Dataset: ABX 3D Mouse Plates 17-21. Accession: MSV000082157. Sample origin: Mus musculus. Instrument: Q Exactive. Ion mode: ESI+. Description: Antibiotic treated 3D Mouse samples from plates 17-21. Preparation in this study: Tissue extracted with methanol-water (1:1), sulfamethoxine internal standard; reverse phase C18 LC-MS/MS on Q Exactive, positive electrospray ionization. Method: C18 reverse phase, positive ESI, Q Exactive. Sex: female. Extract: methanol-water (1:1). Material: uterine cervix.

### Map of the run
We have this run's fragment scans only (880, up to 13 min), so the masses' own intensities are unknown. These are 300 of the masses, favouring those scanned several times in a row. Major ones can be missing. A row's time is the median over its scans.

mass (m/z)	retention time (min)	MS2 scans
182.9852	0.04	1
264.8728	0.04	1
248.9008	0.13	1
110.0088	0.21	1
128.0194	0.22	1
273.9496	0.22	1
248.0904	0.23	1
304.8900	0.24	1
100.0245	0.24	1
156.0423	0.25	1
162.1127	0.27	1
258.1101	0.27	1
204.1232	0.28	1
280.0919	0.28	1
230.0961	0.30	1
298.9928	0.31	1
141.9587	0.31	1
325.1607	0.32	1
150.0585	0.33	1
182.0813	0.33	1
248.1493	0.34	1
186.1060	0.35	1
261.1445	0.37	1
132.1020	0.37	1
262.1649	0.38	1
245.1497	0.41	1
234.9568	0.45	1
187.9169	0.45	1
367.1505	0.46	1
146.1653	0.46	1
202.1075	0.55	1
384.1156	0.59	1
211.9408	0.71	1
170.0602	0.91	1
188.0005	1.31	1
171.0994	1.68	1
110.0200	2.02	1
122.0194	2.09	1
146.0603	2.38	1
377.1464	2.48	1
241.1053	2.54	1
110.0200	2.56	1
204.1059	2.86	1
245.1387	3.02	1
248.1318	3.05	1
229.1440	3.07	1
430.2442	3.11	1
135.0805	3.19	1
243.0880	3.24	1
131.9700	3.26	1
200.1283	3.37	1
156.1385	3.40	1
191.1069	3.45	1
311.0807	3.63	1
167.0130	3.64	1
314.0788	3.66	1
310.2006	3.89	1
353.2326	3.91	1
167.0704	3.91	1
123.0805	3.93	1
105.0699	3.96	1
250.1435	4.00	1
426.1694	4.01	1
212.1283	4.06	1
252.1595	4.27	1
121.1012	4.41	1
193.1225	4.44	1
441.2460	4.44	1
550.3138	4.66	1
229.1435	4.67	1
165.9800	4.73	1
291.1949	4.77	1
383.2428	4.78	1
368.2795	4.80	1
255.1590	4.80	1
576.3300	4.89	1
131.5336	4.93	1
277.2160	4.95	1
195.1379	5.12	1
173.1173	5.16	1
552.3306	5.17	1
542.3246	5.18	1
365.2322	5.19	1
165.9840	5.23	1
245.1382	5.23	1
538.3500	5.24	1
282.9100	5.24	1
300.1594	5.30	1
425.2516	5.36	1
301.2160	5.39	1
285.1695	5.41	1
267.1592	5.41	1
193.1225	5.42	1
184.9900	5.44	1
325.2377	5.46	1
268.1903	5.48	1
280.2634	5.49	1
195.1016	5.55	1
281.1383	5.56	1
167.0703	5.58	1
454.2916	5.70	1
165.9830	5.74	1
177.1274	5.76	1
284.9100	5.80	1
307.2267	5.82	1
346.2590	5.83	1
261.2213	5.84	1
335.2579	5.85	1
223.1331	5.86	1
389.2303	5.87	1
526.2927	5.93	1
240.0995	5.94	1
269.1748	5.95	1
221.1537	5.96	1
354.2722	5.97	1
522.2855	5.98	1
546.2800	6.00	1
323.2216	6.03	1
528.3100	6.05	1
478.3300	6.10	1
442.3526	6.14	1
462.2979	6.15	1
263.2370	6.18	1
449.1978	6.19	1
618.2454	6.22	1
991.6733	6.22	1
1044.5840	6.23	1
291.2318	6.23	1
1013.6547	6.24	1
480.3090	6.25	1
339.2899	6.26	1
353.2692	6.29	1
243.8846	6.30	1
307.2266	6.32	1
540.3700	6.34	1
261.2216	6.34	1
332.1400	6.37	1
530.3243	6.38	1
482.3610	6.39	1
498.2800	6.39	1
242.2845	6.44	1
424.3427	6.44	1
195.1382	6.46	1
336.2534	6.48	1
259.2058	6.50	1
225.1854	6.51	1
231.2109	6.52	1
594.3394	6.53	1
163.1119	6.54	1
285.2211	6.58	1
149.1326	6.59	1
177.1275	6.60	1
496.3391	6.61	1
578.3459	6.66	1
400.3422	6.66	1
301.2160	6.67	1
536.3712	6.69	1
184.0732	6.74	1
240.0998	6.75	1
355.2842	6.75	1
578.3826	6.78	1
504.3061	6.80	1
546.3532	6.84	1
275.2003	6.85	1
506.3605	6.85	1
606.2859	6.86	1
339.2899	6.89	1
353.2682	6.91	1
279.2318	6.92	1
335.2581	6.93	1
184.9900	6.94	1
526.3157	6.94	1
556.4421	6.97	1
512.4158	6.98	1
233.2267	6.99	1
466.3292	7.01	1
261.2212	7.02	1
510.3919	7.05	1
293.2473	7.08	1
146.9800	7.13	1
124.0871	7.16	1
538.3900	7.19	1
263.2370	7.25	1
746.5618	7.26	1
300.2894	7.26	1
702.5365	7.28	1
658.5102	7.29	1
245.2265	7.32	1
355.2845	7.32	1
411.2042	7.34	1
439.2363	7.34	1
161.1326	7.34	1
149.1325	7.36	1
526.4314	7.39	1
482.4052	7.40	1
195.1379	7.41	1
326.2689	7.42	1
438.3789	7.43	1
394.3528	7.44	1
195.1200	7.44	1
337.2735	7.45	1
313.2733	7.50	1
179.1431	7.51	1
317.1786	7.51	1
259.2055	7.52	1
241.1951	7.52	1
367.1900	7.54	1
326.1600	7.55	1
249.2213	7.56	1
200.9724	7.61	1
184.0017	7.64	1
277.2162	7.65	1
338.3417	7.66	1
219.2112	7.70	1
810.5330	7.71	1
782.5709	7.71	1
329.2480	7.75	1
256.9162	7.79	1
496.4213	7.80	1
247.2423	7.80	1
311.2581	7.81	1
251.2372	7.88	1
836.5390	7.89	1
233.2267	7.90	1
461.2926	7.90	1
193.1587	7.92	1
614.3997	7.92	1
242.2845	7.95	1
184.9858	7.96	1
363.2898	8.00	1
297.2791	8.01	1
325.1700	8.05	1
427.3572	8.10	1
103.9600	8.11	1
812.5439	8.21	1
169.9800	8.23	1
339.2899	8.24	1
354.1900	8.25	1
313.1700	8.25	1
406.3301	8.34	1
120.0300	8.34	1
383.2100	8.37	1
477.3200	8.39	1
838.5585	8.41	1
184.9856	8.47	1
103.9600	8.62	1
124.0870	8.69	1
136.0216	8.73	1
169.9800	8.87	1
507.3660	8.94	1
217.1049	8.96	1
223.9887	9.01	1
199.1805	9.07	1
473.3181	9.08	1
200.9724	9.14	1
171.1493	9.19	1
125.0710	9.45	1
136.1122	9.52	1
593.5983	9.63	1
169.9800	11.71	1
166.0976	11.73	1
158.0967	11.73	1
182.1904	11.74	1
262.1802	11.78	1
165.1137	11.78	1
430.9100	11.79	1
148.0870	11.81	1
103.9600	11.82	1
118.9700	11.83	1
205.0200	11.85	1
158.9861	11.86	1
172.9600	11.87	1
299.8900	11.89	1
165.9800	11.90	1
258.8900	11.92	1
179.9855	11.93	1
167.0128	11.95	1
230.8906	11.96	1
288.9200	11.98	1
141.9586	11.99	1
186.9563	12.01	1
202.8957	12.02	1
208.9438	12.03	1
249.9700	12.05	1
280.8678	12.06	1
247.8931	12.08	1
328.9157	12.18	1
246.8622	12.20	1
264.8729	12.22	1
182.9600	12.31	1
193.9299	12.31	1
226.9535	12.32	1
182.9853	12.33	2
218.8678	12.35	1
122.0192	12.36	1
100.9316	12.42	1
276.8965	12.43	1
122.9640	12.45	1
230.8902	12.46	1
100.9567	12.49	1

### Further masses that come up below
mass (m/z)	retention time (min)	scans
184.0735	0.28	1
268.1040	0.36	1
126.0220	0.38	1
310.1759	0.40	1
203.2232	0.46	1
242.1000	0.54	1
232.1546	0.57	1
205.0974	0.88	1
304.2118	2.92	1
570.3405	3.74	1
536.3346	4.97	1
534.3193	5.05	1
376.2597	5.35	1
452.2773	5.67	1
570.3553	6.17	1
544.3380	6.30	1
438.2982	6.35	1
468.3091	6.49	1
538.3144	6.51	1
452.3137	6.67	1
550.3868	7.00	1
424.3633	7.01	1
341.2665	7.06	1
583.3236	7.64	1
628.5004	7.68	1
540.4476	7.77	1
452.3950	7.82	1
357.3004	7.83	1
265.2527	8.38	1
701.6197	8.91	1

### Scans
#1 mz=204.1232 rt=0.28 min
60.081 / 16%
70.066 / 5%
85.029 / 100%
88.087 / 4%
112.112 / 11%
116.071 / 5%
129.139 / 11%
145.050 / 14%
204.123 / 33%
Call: C9H18NO4, seen as [M]+. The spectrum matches Acetylcarnitine, CC(=O)OC(CC(=O)O)C[N+](C)(C)C (MSI level 2). In shorthand, CAR 2:0. Compound class: Lipids and lipid-like molecules > Fatty Acyls.
Peak assignments: m/z 204.123 precursor; m/z 145.050 C6H9O4+ (*CC(CC(=O)O)OC(C)=O); m/z 85.029 C4H5O2+ acylcarnitine marker; m/z 60.081 C3H10N+ protonated trimethylamine

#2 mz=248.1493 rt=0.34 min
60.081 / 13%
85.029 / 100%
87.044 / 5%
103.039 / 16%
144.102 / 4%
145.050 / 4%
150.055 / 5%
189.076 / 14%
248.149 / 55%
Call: [M+H]+ of CAR 4:0;O, C11H21NO5; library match, given at the level the spectrum supports. Only the carbons, unsaturation and extra oxygens of the chain are known. Class: acylcarnitine.
Peak assignments: m/z 248.149 precursor; m/z 189.076 C8H13O5+; m/z 144.102 C7H14NO2+; m/z 103.039 C4H7O3+; m/z 85.029 C4H5O2+; m/z 60.081 C3H10N+

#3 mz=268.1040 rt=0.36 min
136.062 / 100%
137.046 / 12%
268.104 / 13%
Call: Best structure, with high confidence: Adenosine, Nc1ncnc2c1ncn2C1OC(CO)C(O)C1O (C10H13N5O4, [M+H]+). Likely class: Purine nucleosides.
Ranked candidates for C10H13N5O4 [M+H]+: Adenosine, Nc1ncnc2c1ncn2C1OC(CO)C(O)C1O, p=0.92; something else, p=0.08
Peak assignments: m/z 268.104 precursor; m/z 137.046 C5H5N4O+; m/z 136.062 C5H6N5+ protonated adenine

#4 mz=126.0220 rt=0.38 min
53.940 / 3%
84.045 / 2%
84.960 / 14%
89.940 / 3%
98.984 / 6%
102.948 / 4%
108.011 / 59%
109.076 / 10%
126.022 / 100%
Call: Best structure, with high confidence: Taurine, NCCS(=O)(=O)O (C2H7NO3S, [M+H]+). Likely class: Organic sulfonic acids and derivatives.
Ranked candidates for C2H7NO3S [M+H]+: Taurine, NCCS(=O)(=O)O, p=0.95; something else, p=0.05
Peak assignments: m/z 126.022 precursor; m/z 108.011 C2H6NO2S+

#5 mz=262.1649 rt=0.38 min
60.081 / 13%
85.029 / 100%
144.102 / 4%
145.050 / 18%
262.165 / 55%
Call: [M+H]+ of CAR 5:0;O, C12H23NO5 (rule-based lipid annotation).
Peak assignments: m/z 262.165 precursor; m/z 145.050 C6H9O4+; m/z 144.102 C7H14NO2+; m/z 85.029 C4H5O2+; m/z 60.081 C3H10N+

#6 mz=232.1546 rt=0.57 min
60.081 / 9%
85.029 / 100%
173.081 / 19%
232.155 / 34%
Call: [M+H]+ of CAR 4:0, C11H21NO4; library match, given at the level the spectrum supports. Compound class: acylcarnitine.
Peak assignments: m/z 232.155 precursor; m/z 173.081 C8H13O4+; m/z 85.029 C4H5O2+; m/z 60.081 C3H10N+

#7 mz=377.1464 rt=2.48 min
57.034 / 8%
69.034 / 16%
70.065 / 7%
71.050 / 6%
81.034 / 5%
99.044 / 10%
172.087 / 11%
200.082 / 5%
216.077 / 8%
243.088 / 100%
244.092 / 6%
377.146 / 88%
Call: [M+H]+ of Riboflavin (C17H20N4O6); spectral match. Cc1cc2nc3c(=O)[nH]c(=O)nc-3n(CC(O)C(O)C(O)CO)c2cc1C. (Pteridines and derivatives).
Peak assignments: m/z 377.146 precursor; m/z 243.088 C12H11N4O2+ (*n1c2nc(=O)[nH]c(=O)c-2nc2cc(C)c(C)cc21); m/z 216.077 C11H10N3O2+; m/z 200.082 C11H10N3O+; m/z 172.087 C10H10N3+; m/z 99.044 C5H7O2+; m/z 81.034 C5H5O+; m/z 71.050 C4H7O+; m/z 69.034 C4H5O+; m/z 57.034 C3H5O+

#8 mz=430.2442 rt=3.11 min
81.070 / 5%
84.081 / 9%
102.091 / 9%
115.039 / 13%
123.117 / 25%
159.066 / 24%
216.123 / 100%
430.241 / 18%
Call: [M+H]+ of C21H35NO8, probably COC(=O)CCC(=O)OCCN1C(C)(C)CC(OC(=O)CCC(=O)OC)CC1(C)C. Likely class: Carboxylic acids and derivatives.
Ranked candidates for C21H35NO8 [M+H]+: COC(=O)CCC(=O)OCCN1C(C)(C)CC(OC(=O)CCC(=O)OC)CC1(C)C, p=0.77; something else, p=0.23
Peak assignments: m/z 430.241 precursor; m/z 216.123 C10H18NO4+; m/z 159.066 C7H11O4+ (*CCOC(=O)CCC(=O)OC); m/z 123.117 C9H15+; m/z 115.039 C5H7O3+ (*C(=O)CCC(=O)OC); m/z 102.091 C5H12NO+; m/z 84.081 C5H10N+ tetrahydropyridinium (piperidine type); m/z 81.070 C6H9+

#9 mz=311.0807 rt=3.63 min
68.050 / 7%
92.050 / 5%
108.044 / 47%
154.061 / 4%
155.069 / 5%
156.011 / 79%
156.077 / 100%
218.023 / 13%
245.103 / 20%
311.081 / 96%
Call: Neutral formula C12H14N4O4S ([M+H]+); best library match Sulfadimethoxine, SMILES COc1cc(NS(=O)(=O)c2ccc(N)cc2)nc(OC)n1. Ambiguous: Sulfadoxine (COc1ncnc(NS(=O)(=O)c2ccc(N)cc2)c1OC) fits too. Belongs to Benzenoids > Benzene and substituted derivatives.
Peak assignments: m/z 311.081 precursor; m/z 245.103 C12H13N4O2+; m/z 218.023 C6H8N3O4S+; m/z 156.077 C6H10N3O2+; m/z 156.011 C6H6NO2S+; m/z 154.061 C6H8N3O2+; m/z 108.044 C6H6NO+; m/z 92.050 C6H6N+

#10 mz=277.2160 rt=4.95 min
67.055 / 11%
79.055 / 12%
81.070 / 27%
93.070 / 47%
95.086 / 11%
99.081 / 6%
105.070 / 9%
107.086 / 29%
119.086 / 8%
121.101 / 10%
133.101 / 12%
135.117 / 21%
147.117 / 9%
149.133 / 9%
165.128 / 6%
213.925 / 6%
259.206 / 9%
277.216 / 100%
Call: Likely the lipid FA 18:3;O (C18H30O3, [M+H-H2O]+).
Peak assignments: m/z 277.216 precursor; m/z 259.206 C18H27O+; m/z 165.128 C11H17O+; m/z 149.133 C11H17+; m/z 147.117 C11H15+; m/z 135.117 C10H15+; m/z 133.101 C10H13+; m/z 121.101 C9H13+; m/z 119.086 C9H11+; m/z 107.086 C8H11+; m/z 105.070 C8H9+; m/z 99.081 C6H11O+; m/z 95.086 C7H11+; m/z 93.070 C7H9+; m/z 81.070 C6H9+; m/z 79.055 C6H7+; m/z 67.055 C5H7+

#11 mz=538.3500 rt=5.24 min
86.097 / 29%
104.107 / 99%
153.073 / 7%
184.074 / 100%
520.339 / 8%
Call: [M+H]+ of LPC 18:1;O, C26H52NO8P.
Peak assignments: m/z 520.339 C26H51NO7P+; m/z 184.074 C5H15NO4P+; m/z 104.107 C5H14NO+; m/z 86.097 C5H12N+

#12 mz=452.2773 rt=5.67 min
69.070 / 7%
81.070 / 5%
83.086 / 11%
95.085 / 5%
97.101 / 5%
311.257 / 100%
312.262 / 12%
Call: Fragments are those of a lysophosphatidylethanolamine. Mass fits LPE 16:1, C21H42NO7P, as [M+H]+.
Peak assignments: m/z 311.257 C19H35O3+; m/z 97.101 C7H13+; m/z 95.085 C7H11+; m/z 83.086 C6H11+; m/z 81.070 C6H9+; m/z 69.070 C5H9+

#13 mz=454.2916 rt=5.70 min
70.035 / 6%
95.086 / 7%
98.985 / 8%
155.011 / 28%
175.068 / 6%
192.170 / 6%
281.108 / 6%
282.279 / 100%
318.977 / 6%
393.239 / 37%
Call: Likely the lipid LPE 16:0 (C21H44NO7P, [M+H]+).
Peak assignments: m/z 393.239 C19H38O6P+; m/z 282.279 C18H36NO+; m/z 155.011 C3H8O5P+; m/z 98.985 H4O4P+; m/z 95.086 C7H11+

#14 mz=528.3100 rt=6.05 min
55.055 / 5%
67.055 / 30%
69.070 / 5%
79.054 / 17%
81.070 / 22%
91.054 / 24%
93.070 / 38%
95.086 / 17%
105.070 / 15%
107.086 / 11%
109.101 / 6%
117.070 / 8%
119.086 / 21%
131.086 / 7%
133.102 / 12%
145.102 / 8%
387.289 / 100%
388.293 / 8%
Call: Lipid: LPE 22:5 (C27H46NO7P, [M+H]+).
Peak assignments: m/z 387.289 C25H39O3+; m/z 145.102 C11H13+; m/z 133.102 C10H13+; m/z 131.086 C10H11+; m/z 119.086 C9H11+; m/z 117.070 C9H9+; m/z 109.101 C8H13+; m/z 107.086 C8H11+; m/z 105.070 C8H9+; m/z 95.086 C7H11+; m/z 93.070 C7H9+; m/z 91.054 C7H7+; m/z 81.070 C6H9+; m/z 79.054 C6H7+; m/z 69.070 C5H9+; m/z 67.055 C5H7+; m/z 55.055 C4H7+

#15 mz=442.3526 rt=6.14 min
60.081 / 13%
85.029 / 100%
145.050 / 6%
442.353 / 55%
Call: Level 3: CAR 18:1;O | C25H47NO5 | [M+H]+.
Peak assignments: m/z 442.353 precursor; m/z 145.050 C6H9O4+; m/z 85.029 C4H5O2+; m/z 60.081 C3H10N+

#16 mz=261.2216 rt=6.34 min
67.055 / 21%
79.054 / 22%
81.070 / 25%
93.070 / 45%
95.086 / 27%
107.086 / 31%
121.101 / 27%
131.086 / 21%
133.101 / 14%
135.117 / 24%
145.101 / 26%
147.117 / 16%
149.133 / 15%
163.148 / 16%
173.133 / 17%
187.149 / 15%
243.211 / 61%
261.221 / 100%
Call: Tentatively the lipid FA 18:3 (C18H30O2, [M+H-H2O]+).
Peak assignments: m/z 261.221 precursor; m/z 243.211 C18H27+; m/z 187.149 C14H19+; m/z 173.133 C13H17+; m/z 163.148 C12H19+; m/z 149.133 C11H17+; m/z 147.117 C11H15+; m/z 145.101 C11H13+; m/z 135.117 C10H15+; m/z 133.101 C10H13+; m/z 131.086 C10H11+; m/z 121.101 C9H13+; m/z 107.086 C8H11+; m/z 95.086 C7H11+; m/z 93.070 C7H9+; m/z 81.070 C6H9+; m/z 79.054 C6H7+; m/z 67.055 C5H7+

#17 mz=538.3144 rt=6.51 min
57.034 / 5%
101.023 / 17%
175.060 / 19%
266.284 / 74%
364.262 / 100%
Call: Tentatively the lipid PE O-20:2;O2 (C25H48NO9P, [M+H]+).
Peak assignments: m/z 364.262 C18H39NO4P+; m/z 266.284 C18H36N+; m/z 175.060 C7H11O5+; m/z 101.023 C4H5O3+; m/z 57.034 C3H5O+

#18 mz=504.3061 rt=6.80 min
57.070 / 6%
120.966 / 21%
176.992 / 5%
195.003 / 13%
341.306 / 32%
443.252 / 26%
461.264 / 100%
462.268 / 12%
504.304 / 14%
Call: C23H48NO7P, seen as [M+Na]+: LPE 18:0. Compound class: lysophosphatidylethanolamine.
Peak assignments: m/z 504.304 precursor; m/z 461.264 C21H43NaO7P+; m/z 443.252 C21H41NaO6P+; m/z 341.306 C21H41O3+; m/z 195.003 C3H9NaO6P+; m/z 176.992 C3H7NaO5P+

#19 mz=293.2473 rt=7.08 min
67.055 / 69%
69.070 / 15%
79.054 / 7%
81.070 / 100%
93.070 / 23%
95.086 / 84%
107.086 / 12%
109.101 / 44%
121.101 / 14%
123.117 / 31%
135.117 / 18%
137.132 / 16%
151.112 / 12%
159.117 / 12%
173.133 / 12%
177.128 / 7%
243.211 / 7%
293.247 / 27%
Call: Tentatively the lipid FA 18:3 methyl ester (C19H32O2, [M+H]+).
Peak assignments: m/z 293.247 precursor; m/z 243.211 C18H27+; m/z 177.128 C12H17O+; m/z 159.117 C12H15+; m/z 151.112 C10H15O+; m/z 137.132 C10H17+; m/z 135.117 C10H15+; m/z 123.117 C9H15+; m/z 121.101 C9H13+; m/z 109.101 C8H13+; m/z 107.086 C8H11+; m/z 95.086 C7H11+; m/z 93.070 C7H9+; m/z 81.070 C6H9+; m/z 79.054 C6H7+; m/z 69.070 C5H9+; m/z 67.055 C5H7+

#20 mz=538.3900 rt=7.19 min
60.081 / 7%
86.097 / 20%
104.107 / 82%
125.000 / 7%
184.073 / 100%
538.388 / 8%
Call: Tentatively the lipid LPC 19:0 (C27H56NO7P, [M+H]+).
Peak assignments: m/z 538.388 precursor; m/z 184.073 C5H15NO4P+; m/z 125.000 C2H6O4P+; m/z 104.107 C5H14NO+; m/z 86.097 C5H12N+; m/z 60.081 C3H10N+

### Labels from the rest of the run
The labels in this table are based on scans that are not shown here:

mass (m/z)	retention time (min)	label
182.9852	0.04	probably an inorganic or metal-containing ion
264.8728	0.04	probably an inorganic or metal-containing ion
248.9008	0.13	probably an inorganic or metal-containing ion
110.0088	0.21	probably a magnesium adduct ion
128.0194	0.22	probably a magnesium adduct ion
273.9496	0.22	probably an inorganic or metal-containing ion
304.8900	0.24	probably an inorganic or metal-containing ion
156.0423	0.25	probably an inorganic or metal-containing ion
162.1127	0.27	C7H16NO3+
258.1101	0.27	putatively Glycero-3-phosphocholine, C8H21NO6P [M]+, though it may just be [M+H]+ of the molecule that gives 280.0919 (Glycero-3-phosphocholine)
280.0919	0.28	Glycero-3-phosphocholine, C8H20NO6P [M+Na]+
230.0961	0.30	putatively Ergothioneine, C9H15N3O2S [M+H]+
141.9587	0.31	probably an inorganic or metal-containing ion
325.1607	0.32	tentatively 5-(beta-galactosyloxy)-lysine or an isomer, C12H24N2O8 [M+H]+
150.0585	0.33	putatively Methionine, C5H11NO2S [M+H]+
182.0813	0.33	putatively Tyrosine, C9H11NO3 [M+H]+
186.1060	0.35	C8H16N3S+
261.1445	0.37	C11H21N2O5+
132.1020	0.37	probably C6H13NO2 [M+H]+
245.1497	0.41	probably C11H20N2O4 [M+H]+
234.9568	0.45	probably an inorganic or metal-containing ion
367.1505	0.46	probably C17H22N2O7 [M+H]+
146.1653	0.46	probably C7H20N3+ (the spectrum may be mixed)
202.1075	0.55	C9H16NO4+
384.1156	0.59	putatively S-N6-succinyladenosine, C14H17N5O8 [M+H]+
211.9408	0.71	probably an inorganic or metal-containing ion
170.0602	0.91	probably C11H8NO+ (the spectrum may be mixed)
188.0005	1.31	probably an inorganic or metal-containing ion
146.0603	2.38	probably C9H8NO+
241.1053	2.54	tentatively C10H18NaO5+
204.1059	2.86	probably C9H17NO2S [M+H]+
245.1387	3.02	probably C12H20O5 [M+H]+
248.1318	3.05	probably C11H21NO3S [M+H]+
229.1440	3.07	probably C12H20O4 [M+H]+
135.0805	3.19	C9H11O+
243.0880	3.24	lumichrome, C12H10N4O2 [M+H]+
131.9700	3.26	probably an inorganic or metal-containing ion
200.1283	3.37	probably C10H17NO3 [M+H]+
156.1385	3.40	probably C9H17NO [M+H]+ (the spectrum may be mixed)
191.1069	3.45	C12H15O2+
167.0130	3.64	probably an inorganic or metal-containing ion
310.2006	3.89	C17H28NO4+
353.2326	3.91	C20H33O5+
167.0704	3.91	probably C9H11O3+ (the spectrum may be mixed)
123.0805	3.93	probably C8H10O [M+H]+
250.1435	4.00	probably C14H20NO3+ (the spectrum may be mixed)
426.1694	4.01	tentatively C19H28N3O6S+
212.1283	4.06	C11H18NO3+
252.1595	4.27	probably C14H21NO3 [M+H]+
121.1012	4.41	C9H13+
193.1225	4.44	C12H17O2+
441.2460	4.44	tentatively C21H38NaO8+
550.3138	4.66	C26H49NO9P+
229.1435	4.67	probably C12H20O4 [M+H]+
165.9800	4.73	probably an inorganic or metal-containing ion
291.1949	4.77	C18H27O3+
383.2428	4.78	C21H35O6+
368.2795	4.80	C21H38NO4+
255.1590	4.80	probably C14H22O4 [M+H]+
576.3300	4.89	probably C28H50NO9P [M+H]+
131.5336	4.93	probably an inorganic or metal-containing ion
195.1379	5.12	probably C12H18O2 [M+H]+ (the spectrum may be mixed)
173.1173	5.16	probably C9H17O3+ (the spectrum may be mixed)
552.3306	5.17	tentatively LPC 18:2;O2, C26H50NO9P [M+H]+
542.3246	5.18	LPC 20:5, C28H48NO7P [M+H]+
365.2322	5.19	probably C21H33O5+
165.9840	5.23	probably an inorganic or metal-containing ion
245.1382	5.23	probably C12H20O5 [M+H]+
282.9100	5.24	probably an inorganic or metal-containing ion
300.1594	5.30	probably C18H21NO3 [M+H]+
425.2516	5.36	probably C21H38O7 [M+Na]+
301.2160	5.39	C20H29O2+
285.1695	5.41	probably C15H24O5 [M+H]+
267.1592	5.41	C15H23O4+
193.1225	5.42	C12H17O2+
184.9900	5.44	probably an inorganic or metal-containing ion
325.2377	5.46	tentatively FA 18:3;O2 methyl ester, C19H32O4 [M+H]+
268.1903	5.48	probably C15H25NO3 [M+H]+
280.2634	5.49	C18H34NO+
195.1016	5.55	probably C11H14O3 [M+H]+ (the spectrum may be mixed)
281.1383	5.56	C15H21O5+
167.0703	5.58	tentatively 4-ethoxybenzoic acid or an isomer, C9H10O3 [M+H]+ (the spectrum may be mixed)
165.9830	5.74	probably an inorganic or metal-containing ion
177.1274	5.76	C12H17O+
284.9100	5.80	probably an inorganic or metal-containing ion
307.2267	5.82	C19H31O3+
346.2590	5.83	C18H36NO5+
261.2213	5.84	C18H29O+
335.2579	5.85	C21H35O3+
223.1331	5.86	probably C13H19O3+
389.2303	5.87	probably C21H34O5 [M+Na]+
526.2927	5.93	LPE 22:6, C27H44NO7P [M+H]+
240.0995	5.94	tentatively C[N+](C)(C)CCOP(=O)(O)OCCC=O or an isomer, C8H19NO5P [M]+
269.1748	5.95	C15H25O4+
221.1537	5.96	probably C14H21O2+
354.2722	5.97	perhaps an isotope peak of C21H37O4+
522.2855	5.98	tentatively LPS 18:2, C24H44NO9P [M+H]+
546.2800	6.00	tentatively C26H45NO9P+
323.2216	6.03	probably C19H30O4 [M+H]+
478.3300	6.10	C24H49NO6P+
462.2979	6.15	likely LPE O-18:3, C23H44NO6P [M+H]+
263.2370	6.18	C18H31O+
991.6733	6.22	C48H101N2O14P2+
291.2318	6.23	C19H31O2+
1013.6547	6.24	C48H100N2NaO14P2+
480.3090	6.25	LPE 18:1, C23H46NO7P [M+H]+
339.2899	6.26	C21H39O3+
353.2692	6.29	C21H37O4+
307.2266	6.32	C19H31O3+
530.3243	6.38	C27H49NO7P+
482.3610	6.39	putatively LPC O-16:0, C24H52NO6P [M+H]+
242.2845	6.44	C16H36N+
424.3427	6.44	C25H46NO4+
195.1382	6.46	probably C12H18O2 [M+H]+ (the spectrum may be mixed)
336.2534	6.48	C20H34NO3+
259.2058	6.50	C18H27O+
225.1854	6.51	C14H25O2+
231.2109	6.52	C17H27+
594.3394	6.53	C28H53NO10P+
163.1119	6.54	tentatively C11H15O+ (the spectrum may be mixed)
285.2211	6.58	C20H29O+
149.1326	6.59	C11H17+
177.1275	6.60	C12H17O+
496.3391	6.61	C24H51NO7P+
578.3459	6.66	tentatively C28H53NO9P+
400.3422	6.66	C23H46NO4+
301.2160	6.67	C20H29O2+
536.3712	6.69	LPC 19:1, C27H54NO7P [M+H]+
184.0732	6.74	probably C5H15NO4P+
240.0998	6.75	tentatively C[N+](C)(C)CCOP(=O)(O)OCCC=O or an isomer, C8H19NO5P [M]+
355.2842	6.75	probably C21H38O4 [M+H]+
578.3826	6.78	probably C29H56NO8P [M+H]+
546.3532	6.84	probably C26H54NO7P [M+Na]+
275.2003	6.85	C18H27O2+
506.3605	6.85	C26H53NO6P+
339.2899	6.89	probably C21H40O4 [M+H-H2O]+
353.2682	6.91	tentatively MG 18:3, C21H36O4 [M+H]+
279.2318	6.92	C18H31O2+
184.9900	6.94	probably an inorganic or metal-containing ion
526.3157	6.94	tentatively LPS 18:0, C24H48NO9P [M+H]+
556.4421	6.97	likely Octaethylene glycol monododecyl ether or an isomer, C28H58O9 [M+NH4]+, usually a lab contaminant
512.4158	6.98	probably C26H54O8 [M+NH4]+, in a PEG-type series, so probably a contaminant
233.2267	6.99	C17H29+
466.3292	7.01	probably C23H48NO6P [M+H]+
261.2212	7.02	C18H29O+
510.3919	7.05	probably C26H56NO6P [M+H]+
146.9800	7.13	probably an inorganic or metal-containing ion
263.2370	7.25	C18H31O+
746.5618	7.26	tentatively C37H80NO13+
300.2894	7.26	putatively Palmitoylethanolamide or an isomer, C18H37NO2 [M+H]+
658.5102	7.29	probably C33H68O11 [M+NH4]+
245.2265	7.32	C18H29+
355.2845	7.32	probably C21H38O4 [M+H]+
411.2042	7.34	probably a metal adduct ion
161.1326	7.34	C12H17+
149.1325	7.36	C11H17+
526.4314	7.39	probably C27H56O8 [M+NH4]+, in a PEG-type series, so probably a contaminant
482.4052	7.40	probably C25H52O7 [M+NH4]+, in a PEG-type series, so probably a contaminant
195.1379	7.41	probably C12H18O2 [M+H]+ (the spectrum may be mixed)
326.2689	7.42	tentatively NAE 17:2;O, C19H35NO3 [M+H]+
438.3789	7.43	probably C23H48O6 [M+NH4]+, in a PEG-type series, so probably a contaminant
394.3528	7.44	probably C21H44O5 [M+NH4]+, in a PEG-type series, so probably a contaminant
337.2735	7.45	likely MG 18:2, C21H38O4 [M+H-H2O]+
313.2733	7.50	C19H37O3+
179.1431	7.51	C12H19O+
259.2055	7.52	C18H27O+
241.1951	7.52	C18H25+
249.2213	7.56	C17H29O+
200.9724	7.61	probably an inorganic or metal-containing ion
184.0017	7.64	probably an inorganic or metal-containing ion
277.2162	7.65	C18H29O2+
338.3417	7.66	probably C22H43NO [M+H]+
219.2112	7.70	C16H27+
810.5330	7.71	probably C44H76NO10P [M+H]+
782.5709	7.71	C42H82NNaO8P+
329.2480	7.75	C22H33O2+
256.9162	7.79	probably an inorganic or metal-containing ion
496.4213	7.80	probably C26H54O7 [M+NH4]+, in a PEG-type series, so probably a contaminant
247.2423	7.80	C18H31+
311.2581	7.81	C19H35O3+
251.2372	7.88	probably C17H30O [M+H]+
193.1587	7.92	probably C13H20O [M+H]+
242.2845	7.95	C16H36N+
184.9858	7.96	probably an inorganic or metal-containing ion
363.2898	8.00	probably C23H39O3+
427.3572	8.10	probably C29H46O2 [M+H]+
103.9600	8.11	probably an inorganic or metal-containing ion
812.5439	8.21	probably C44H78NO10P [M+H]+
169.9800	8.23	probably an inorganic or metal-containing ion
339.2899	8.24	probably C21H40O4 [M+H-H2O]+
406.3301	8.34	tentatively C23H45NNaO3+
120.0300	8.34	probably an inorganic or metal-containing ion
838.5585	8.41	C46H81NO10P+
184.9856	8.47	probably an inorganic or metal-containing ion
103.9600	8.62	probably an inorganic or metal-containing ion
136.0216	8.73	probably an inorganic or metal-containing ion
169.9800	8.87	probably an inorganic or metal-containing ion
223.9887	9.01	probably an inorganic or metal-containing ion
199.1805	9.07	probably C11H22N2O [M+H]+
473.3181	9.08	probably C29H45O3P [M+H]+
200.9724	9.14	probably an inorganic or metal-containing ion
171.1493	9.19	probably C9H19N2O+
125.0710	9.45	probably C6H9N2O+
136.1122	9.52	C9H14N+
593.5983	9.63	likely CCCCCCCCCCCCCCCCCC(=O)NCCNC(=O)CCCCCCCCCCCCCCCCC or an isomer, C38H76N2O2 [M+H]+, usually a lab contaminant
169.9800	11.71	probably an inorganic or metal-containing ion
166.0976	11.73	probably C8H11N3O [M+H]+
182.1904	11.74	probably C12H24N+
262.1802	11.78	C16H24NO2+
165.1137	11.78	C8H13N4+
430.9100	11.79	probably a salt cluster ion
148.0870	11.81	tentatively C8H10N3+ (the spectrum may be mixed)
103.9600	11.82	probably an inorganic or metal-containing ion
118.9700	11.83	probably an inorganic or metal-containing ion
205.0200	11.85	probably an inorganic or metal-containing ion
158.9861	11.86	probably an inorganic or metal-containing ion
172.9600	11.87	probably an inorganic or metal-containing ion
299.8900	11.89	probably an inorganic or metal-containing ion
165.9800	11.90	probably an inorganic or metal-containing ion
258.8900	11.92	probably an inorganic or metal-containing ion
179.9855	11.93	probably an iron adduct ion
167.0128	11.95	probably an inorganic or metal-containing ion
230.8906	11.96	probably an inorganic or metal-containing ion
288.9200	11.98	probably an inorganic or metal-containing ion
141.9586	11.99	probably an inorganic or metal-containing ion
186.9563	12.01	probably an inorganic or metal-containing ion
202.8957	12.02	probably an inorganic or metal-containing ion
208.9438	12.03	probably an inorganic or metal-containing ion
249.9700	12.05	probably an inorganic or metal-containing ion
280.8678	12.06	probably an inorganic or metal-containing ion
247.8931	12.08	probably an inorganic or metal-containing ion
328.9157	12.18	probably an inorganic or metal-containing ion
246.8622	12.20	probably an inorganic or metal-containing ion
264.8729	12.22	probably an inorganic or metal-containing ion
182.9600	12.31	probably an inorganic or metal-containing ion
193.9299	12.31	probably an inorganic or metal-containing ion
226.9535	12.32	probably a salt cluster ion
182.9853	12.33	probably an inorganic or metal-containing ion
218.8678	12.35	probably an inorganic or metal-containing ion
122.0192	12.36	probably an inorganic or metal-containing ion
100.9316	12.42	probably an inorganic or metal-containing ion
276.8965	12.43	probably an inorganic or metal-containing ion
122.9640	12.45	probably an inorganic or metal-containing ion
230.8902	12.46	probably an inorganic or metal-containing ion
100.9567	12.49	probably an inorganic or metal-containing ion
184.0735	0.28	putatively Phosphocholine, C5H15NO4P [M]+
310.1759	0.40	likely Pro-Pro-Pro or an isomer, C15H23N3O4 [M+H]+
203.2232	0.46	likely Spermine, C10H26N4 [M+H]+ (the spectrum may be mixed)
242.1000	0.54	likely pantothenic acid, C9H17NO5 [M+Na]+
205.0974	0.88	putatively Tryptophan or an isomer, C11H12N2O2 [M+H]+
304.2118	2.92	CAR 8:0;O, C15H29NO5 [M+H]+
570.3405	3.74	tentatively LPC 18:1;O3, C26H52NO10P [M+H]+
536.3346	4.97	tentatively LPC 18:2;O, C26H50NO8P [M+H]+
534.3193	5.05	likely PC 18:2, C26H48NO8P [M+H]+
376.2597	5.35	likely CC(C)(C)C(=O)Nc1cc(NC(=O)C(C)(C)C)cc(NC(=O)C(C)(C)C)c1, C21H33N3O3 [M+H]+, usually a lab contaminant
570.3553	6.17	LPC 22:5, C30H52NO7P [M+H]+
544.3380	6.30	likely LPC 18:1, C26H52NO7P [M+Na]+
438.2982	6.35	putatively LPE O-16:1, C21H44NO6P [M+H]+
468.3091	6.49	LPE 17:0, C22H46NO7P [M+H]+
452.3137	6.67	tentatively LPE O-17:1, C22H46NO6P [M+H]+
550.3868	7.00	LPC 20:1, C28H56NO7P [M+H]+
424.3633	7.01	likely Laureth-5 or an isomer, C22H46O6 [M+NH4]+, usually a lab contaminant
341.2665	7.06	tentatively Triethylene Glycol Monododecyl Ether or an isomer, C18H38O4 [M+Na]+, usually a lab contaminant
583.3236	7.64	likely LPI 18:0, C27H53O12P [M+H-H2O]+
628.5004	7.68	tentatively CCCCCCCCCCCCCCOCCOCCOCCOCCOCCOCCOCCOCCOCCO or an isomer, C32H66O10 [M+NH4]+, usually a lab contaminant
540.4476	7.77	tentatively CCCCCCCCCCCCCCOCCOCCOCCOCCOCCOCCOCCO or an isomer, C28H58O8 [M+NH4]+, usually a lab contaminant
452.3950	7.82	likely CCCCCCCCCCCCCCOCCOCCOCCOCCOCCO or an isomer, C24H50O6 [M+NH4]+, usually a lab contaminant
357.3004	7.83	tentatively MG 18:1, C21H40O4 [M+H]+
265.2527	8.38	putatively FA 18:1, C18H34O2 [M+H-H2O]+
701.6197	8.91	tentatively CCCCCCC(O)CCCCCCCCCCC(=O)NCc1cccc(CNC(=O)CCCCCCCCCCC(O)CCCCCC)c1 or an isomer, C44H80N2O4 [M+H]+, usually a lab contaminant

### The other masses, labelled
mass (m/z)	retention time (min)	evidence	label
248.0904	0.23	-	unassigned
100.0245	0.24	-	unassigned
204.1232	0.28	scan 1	putatively Acetylcarnitine, C9H18NO4 [M]+
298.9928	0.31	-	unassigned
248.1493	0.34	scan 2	putatively CAR 4:0;O, C11H21NO5 [M+H]+
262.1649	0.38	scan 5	CAR 5:0;O, C12H23NO5 [M+H]+
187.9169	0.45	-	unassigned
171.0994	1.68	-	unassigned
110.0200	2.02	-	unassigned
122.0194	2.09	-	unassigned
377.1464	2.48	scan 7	putatively Riboflavin, C17H20N4O6 [M+H]+
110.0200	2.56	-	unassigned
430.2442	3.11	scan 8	likely COC(=O)CCC(=O)OCCN1C(C)(C)CC(OC(=O)CCC(=O)OC)CC1(C)C, C21H35NO8 [M+H]+, usually a lab contaminant
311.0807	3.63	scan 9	putatively Sulfadimethoxine or an isomer, C12H14N4O4S [M+H]+, often an added standard
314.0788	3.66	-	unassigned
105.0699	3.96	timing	probably [M+H-H2O]+ of the molecule that gives 123.0805 (C8H10O)
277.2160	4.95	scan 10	likely FA 18:3;O, C18H30O3 [M+H-H2O]+
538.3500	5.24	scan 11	LPC 18:1;O, C26H52NO8P [M+H]+
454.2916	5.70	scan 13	likely LPE 16:0, C21H44NO7P [M+H]+
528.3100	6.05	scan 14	LPE 22:5, C27H46NO7P [M+H]+
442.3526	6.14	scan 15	CAR 18:1;O, C25H47NO5 [M+H]+
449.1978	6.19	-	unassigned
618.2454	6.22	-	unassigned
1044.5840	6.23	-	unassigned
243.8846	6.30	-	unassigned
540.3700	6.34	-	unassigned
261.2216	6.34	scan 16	tentatively FA 18:3, C18H30O2 [M+H-H2O]+
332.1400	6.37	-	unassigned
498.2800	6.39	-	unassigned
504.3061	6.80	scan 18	putatively LPE 18:0, C23H48NO7P [M+Na]+
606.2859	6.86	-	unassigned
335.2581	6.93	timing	probably [M+H-H2O]+ of the molecule that gives 353.2682 (tentatively MG 18:3)
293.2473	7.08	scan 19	tentatively FA 18:3 methyl ester, C19H32O2 [M+H]+
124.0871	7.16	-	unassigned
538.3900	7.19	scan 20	tentatively LPC 19:0, C27H56NO7P [M+H]+
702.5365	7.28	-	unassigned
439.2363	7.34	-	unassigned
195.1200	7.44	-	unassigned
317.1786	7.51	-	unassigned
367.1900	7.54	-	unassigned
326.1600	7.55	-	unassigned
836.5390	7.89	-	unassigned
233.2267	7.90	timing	probably [M+H-H2O]+ of the molecule that gives 251.2372 (C17H30O)
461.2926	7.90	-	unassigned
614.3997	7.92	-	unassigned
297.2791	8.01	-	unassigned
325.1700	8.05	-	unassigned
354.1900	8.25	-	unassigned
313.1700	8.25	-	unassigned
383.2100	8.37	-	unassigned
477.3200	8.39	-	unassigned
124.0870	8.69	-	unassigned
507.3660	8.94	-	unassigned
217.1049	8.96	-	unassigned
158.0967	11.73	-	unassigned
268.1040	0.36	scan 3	Adenosine, C10H13N5O4 [M+H]+
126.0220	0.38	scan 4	Taurine, C2H7NO3S [M+H]+
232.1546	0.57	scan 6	putatively CAR 4:0, C11H21NO4 [M+H]+
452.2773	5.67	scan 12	LPE 16:1, C21H42NO7P [M+H]+
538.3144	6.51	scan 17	tentatively PE O-20:2;O2, C25H48NO9P [M+H]+

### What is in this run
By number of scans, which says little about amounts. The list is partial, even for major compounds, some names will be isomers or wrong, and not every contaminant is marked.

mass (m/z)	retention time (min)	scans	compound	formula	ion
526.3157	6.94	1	tentatively LPS 18:0	C24H48NO9P	[M+H]+
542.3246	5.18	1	LPC 20:5	C28H48NO7P	[M+H]+
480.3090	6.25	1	LPE 18:1	C23H46NO7P	[M+H]+
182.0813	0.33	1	putatively Tyrosine	C9H11NO3	[M+H]+
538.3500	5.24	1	LPC 18:1;O	C26H52NO8P	[M+H]+
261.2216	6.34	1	tentatively FA 18:3	C18H30O2	[M+H-H2O]+
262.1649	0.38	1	CAR 5:0;O	C12H23NO5	[M+H]+
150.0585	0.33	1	putatively Methionine	C5H11NO2S	[M+H]+
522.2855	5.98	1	tentatively LPS 18:2	C24H44NO9P	[M+H]+
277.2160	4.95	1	likely FA 18:3;O	C18H30O3	[M+H-H2O]+
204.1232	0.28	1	putatively Acetylcarnitine	C9H18NO4	[M]+
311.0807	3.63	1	putatively Sulfadimethoxine or an isomer, often an added standard	C12H14N4O4S	[M+H]+
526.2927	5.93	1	LPE 22:6	C27H44NO7P	[M+H]+
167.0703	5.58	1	tentatively 4-ethoxybenzoic acid or an isomer (the spectrum may be mixed)	C9H10O3	[M+H]+
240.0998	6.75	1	tentatively C[N+](C)(C)CCOP(=O)(O)OCCC=O or an isomer	C8H19NO5P	[M]+
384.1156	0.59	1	putatively S-N6-succinyladenosine	C14H17N5O8	[M+H]+
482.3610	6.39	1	putatively LPC O-16:0	C24H52NO6P	[M+H]+
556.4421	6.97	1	likely Octaethylene glycol monododecyl ether or an isomer, usually a lab contaminant	C28H58O9	[M+NH4]+
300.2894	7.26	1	putatively Palmitoylethanolamide or an isomer	C18H37NO2	[M+H]+
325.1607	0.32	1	tentatively 5-(beta-galactosyloxy)-lysine or an isomer	C12H24N2O8	[M+H]+
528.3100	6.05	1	LPE 22:5	C27H46NO7P	[M+H]+
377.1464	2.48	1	putatively Riboflavin	C17H20N4O6	[M+H]+
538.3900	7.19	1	tentatively LPC 19:0	C27H56NO7P	[M+H]+
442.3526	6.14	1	CAR 18:1;O	C25H47NO5	[M+H]+
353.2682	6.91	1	tentatively MG 18:3	C21H36O4	[M+H]+
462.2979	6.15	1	likely LPE O-18:3	C23H44NO6P	[M+H]+
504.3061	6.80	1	putatively LPE 18:0	C23H48NO7P	[M+Na]+
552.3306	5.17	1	tentatively LPC 18:2;O2	C26H50NO9P	[M+H]+
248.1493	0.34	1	putatively CAR 4:0;O	C11H21NO5	[M+H]+
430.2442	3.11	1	likely COC(=O)CCC(=O)OCCN1C(C)(C)CC(OC(=O)CCC(=O)OC)CC1(C)C, usually a lab contaminant	C21H35NO8	[M+H]+
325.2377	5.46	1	tentatively FA 18:3;O2 methyl ester	C19H32O4	[M+H]+
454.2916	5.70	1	likely LPE 16:0	C21H44NO7P	[M+H]+
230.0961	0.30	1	putatively Ergothioneine	C9H15N3O2S	[M+H]+
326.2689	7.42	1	tentatively NAE 17:2;O	C19H35NO3	[M+H]+
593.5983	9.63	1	likely CCCCCCCCCCCCCCCCCC(=O)NCCNC(=O)CCCCCCCCCCCCCCCCC or an isomer, usually a lab contaminant	C38H76N2O2	[M+H]+
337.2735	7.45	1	likely MG 18:2	C21H38O4	[M+H-H2O]+
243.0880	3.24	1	lumichrome	C12H10N4O2	[M+H]+
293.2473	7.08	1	tentatively FA 18:3 methyl ester	C19H32O2	[M+H]+
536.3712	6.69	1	LPC 19:1	C27H54NO7P	[M+H]+
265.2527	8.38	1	putatively FA 18:1	C18H34O2	[M+H-H2O]+
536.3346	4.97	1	tentatively LPC 18:2;O	C26H50NO8P	[M+H]+
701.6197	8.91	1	tentatively CCCCCCC(O)CCCCCCCCCCC(=O)NCc1cccc(CNC(=O)CCCCCCCCCCC(O)CCCCCC)c1 or an isomer, usually a lab contaminant	C44H80N2O4	[M+H]+
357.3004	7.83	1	tentatively MG 18:1	C21H40O4	[M+H]+
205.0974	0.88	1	putatively Tryptophan or an isomer	C11H12N2O2	[M+H]+
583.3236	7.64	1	likely LPI 18:0	C27H53O12P	[M+H-H2O]+
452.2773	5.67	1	LPE 16:1	C21H42NO7P	[M+H]+
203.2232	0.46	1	likely Spermine (the spectrum may be mixed)	C10H26N4	[M+H]+
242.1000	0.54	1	likely pantothenic acid	C9H17NO5	[M+Na]+
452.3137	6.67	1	tentatively LPE O-17:1	C22H46NO6P	[M+H]+
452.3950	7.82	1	likely CCCCCCCCCCCCCCOCCOCCOCCOCCOCCO or an isomer, usually a lab contaminant	C24H50O6	[M+NH4]+
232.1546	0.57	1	putatively CAR 4:0	C11H21NO4	[M+H]+
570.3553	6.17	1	LPC 22:5	C30H52NO7P	[M+H]+
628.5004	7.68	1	tentatively CCCCCCCCCCCCCCOCCOCCOCCOCCOCCOCCOCCOCCOCCO or an isomer, usually a lab contaminant	C32H66O10	[M+NH4]+
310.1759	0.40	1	likely Pro-Pro-Pro or an isomer	C15H23N3O4	[M+H]+
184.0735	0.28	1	putatively Phosphocholine	C5H15NO4P	[M]+
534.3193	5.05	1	likely PC 18:2	C26H48NO8P	[M+H]+
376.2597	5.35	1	likely CC(C)(C)C(=O)Nc1cc(NC(=O)C(C)(C)C)cc(NC(=O)C(C)(C)C)c1, usually a lab contaminant	C21H33N3O3	[M+H]+
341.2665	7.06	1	tentatively Triethylene Glycol Monododecyl Ether or an isomer, usually a lab contaminant	C18H38O4	[M+Na]+
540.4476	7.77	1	tentatively CCCCCCCCCCCCCCOCCOCCOCCOCCOCCOCCOCCO or an isomer, usually a lab contaminant	C28H58O8	[M+NH4]+
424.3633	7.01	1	likely Laureth-5 or an isomer, usually a lab contaminant	C22H46O6	[M+NH4]+
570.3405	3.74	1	tentatively LPC 18:1;O3	C26H52NO10P	[M+H]+
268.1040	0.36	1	Adenosine	C10H13N5O4	[M+H]+
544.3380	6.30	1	likely LPC 18:1	C26H52NO7P	[M+Na]+
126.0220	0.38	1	Taurine	C2H7NO3S	[M+H]+
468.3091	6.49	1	LPE 17:0	C22H46NO7P	[M+H]+
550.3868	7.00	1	LPC 20:1	C28H56NO7P	[M+H]+
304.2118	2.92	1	CAR 8:0;O	C15H29NO5	[M+H]+
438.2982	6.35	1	putatively LPE O-16:1	C21H44NO6P	[M+H]+
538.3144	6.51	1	tentatively PE O-20:2;O2	C25H48NO9P	[M+H]+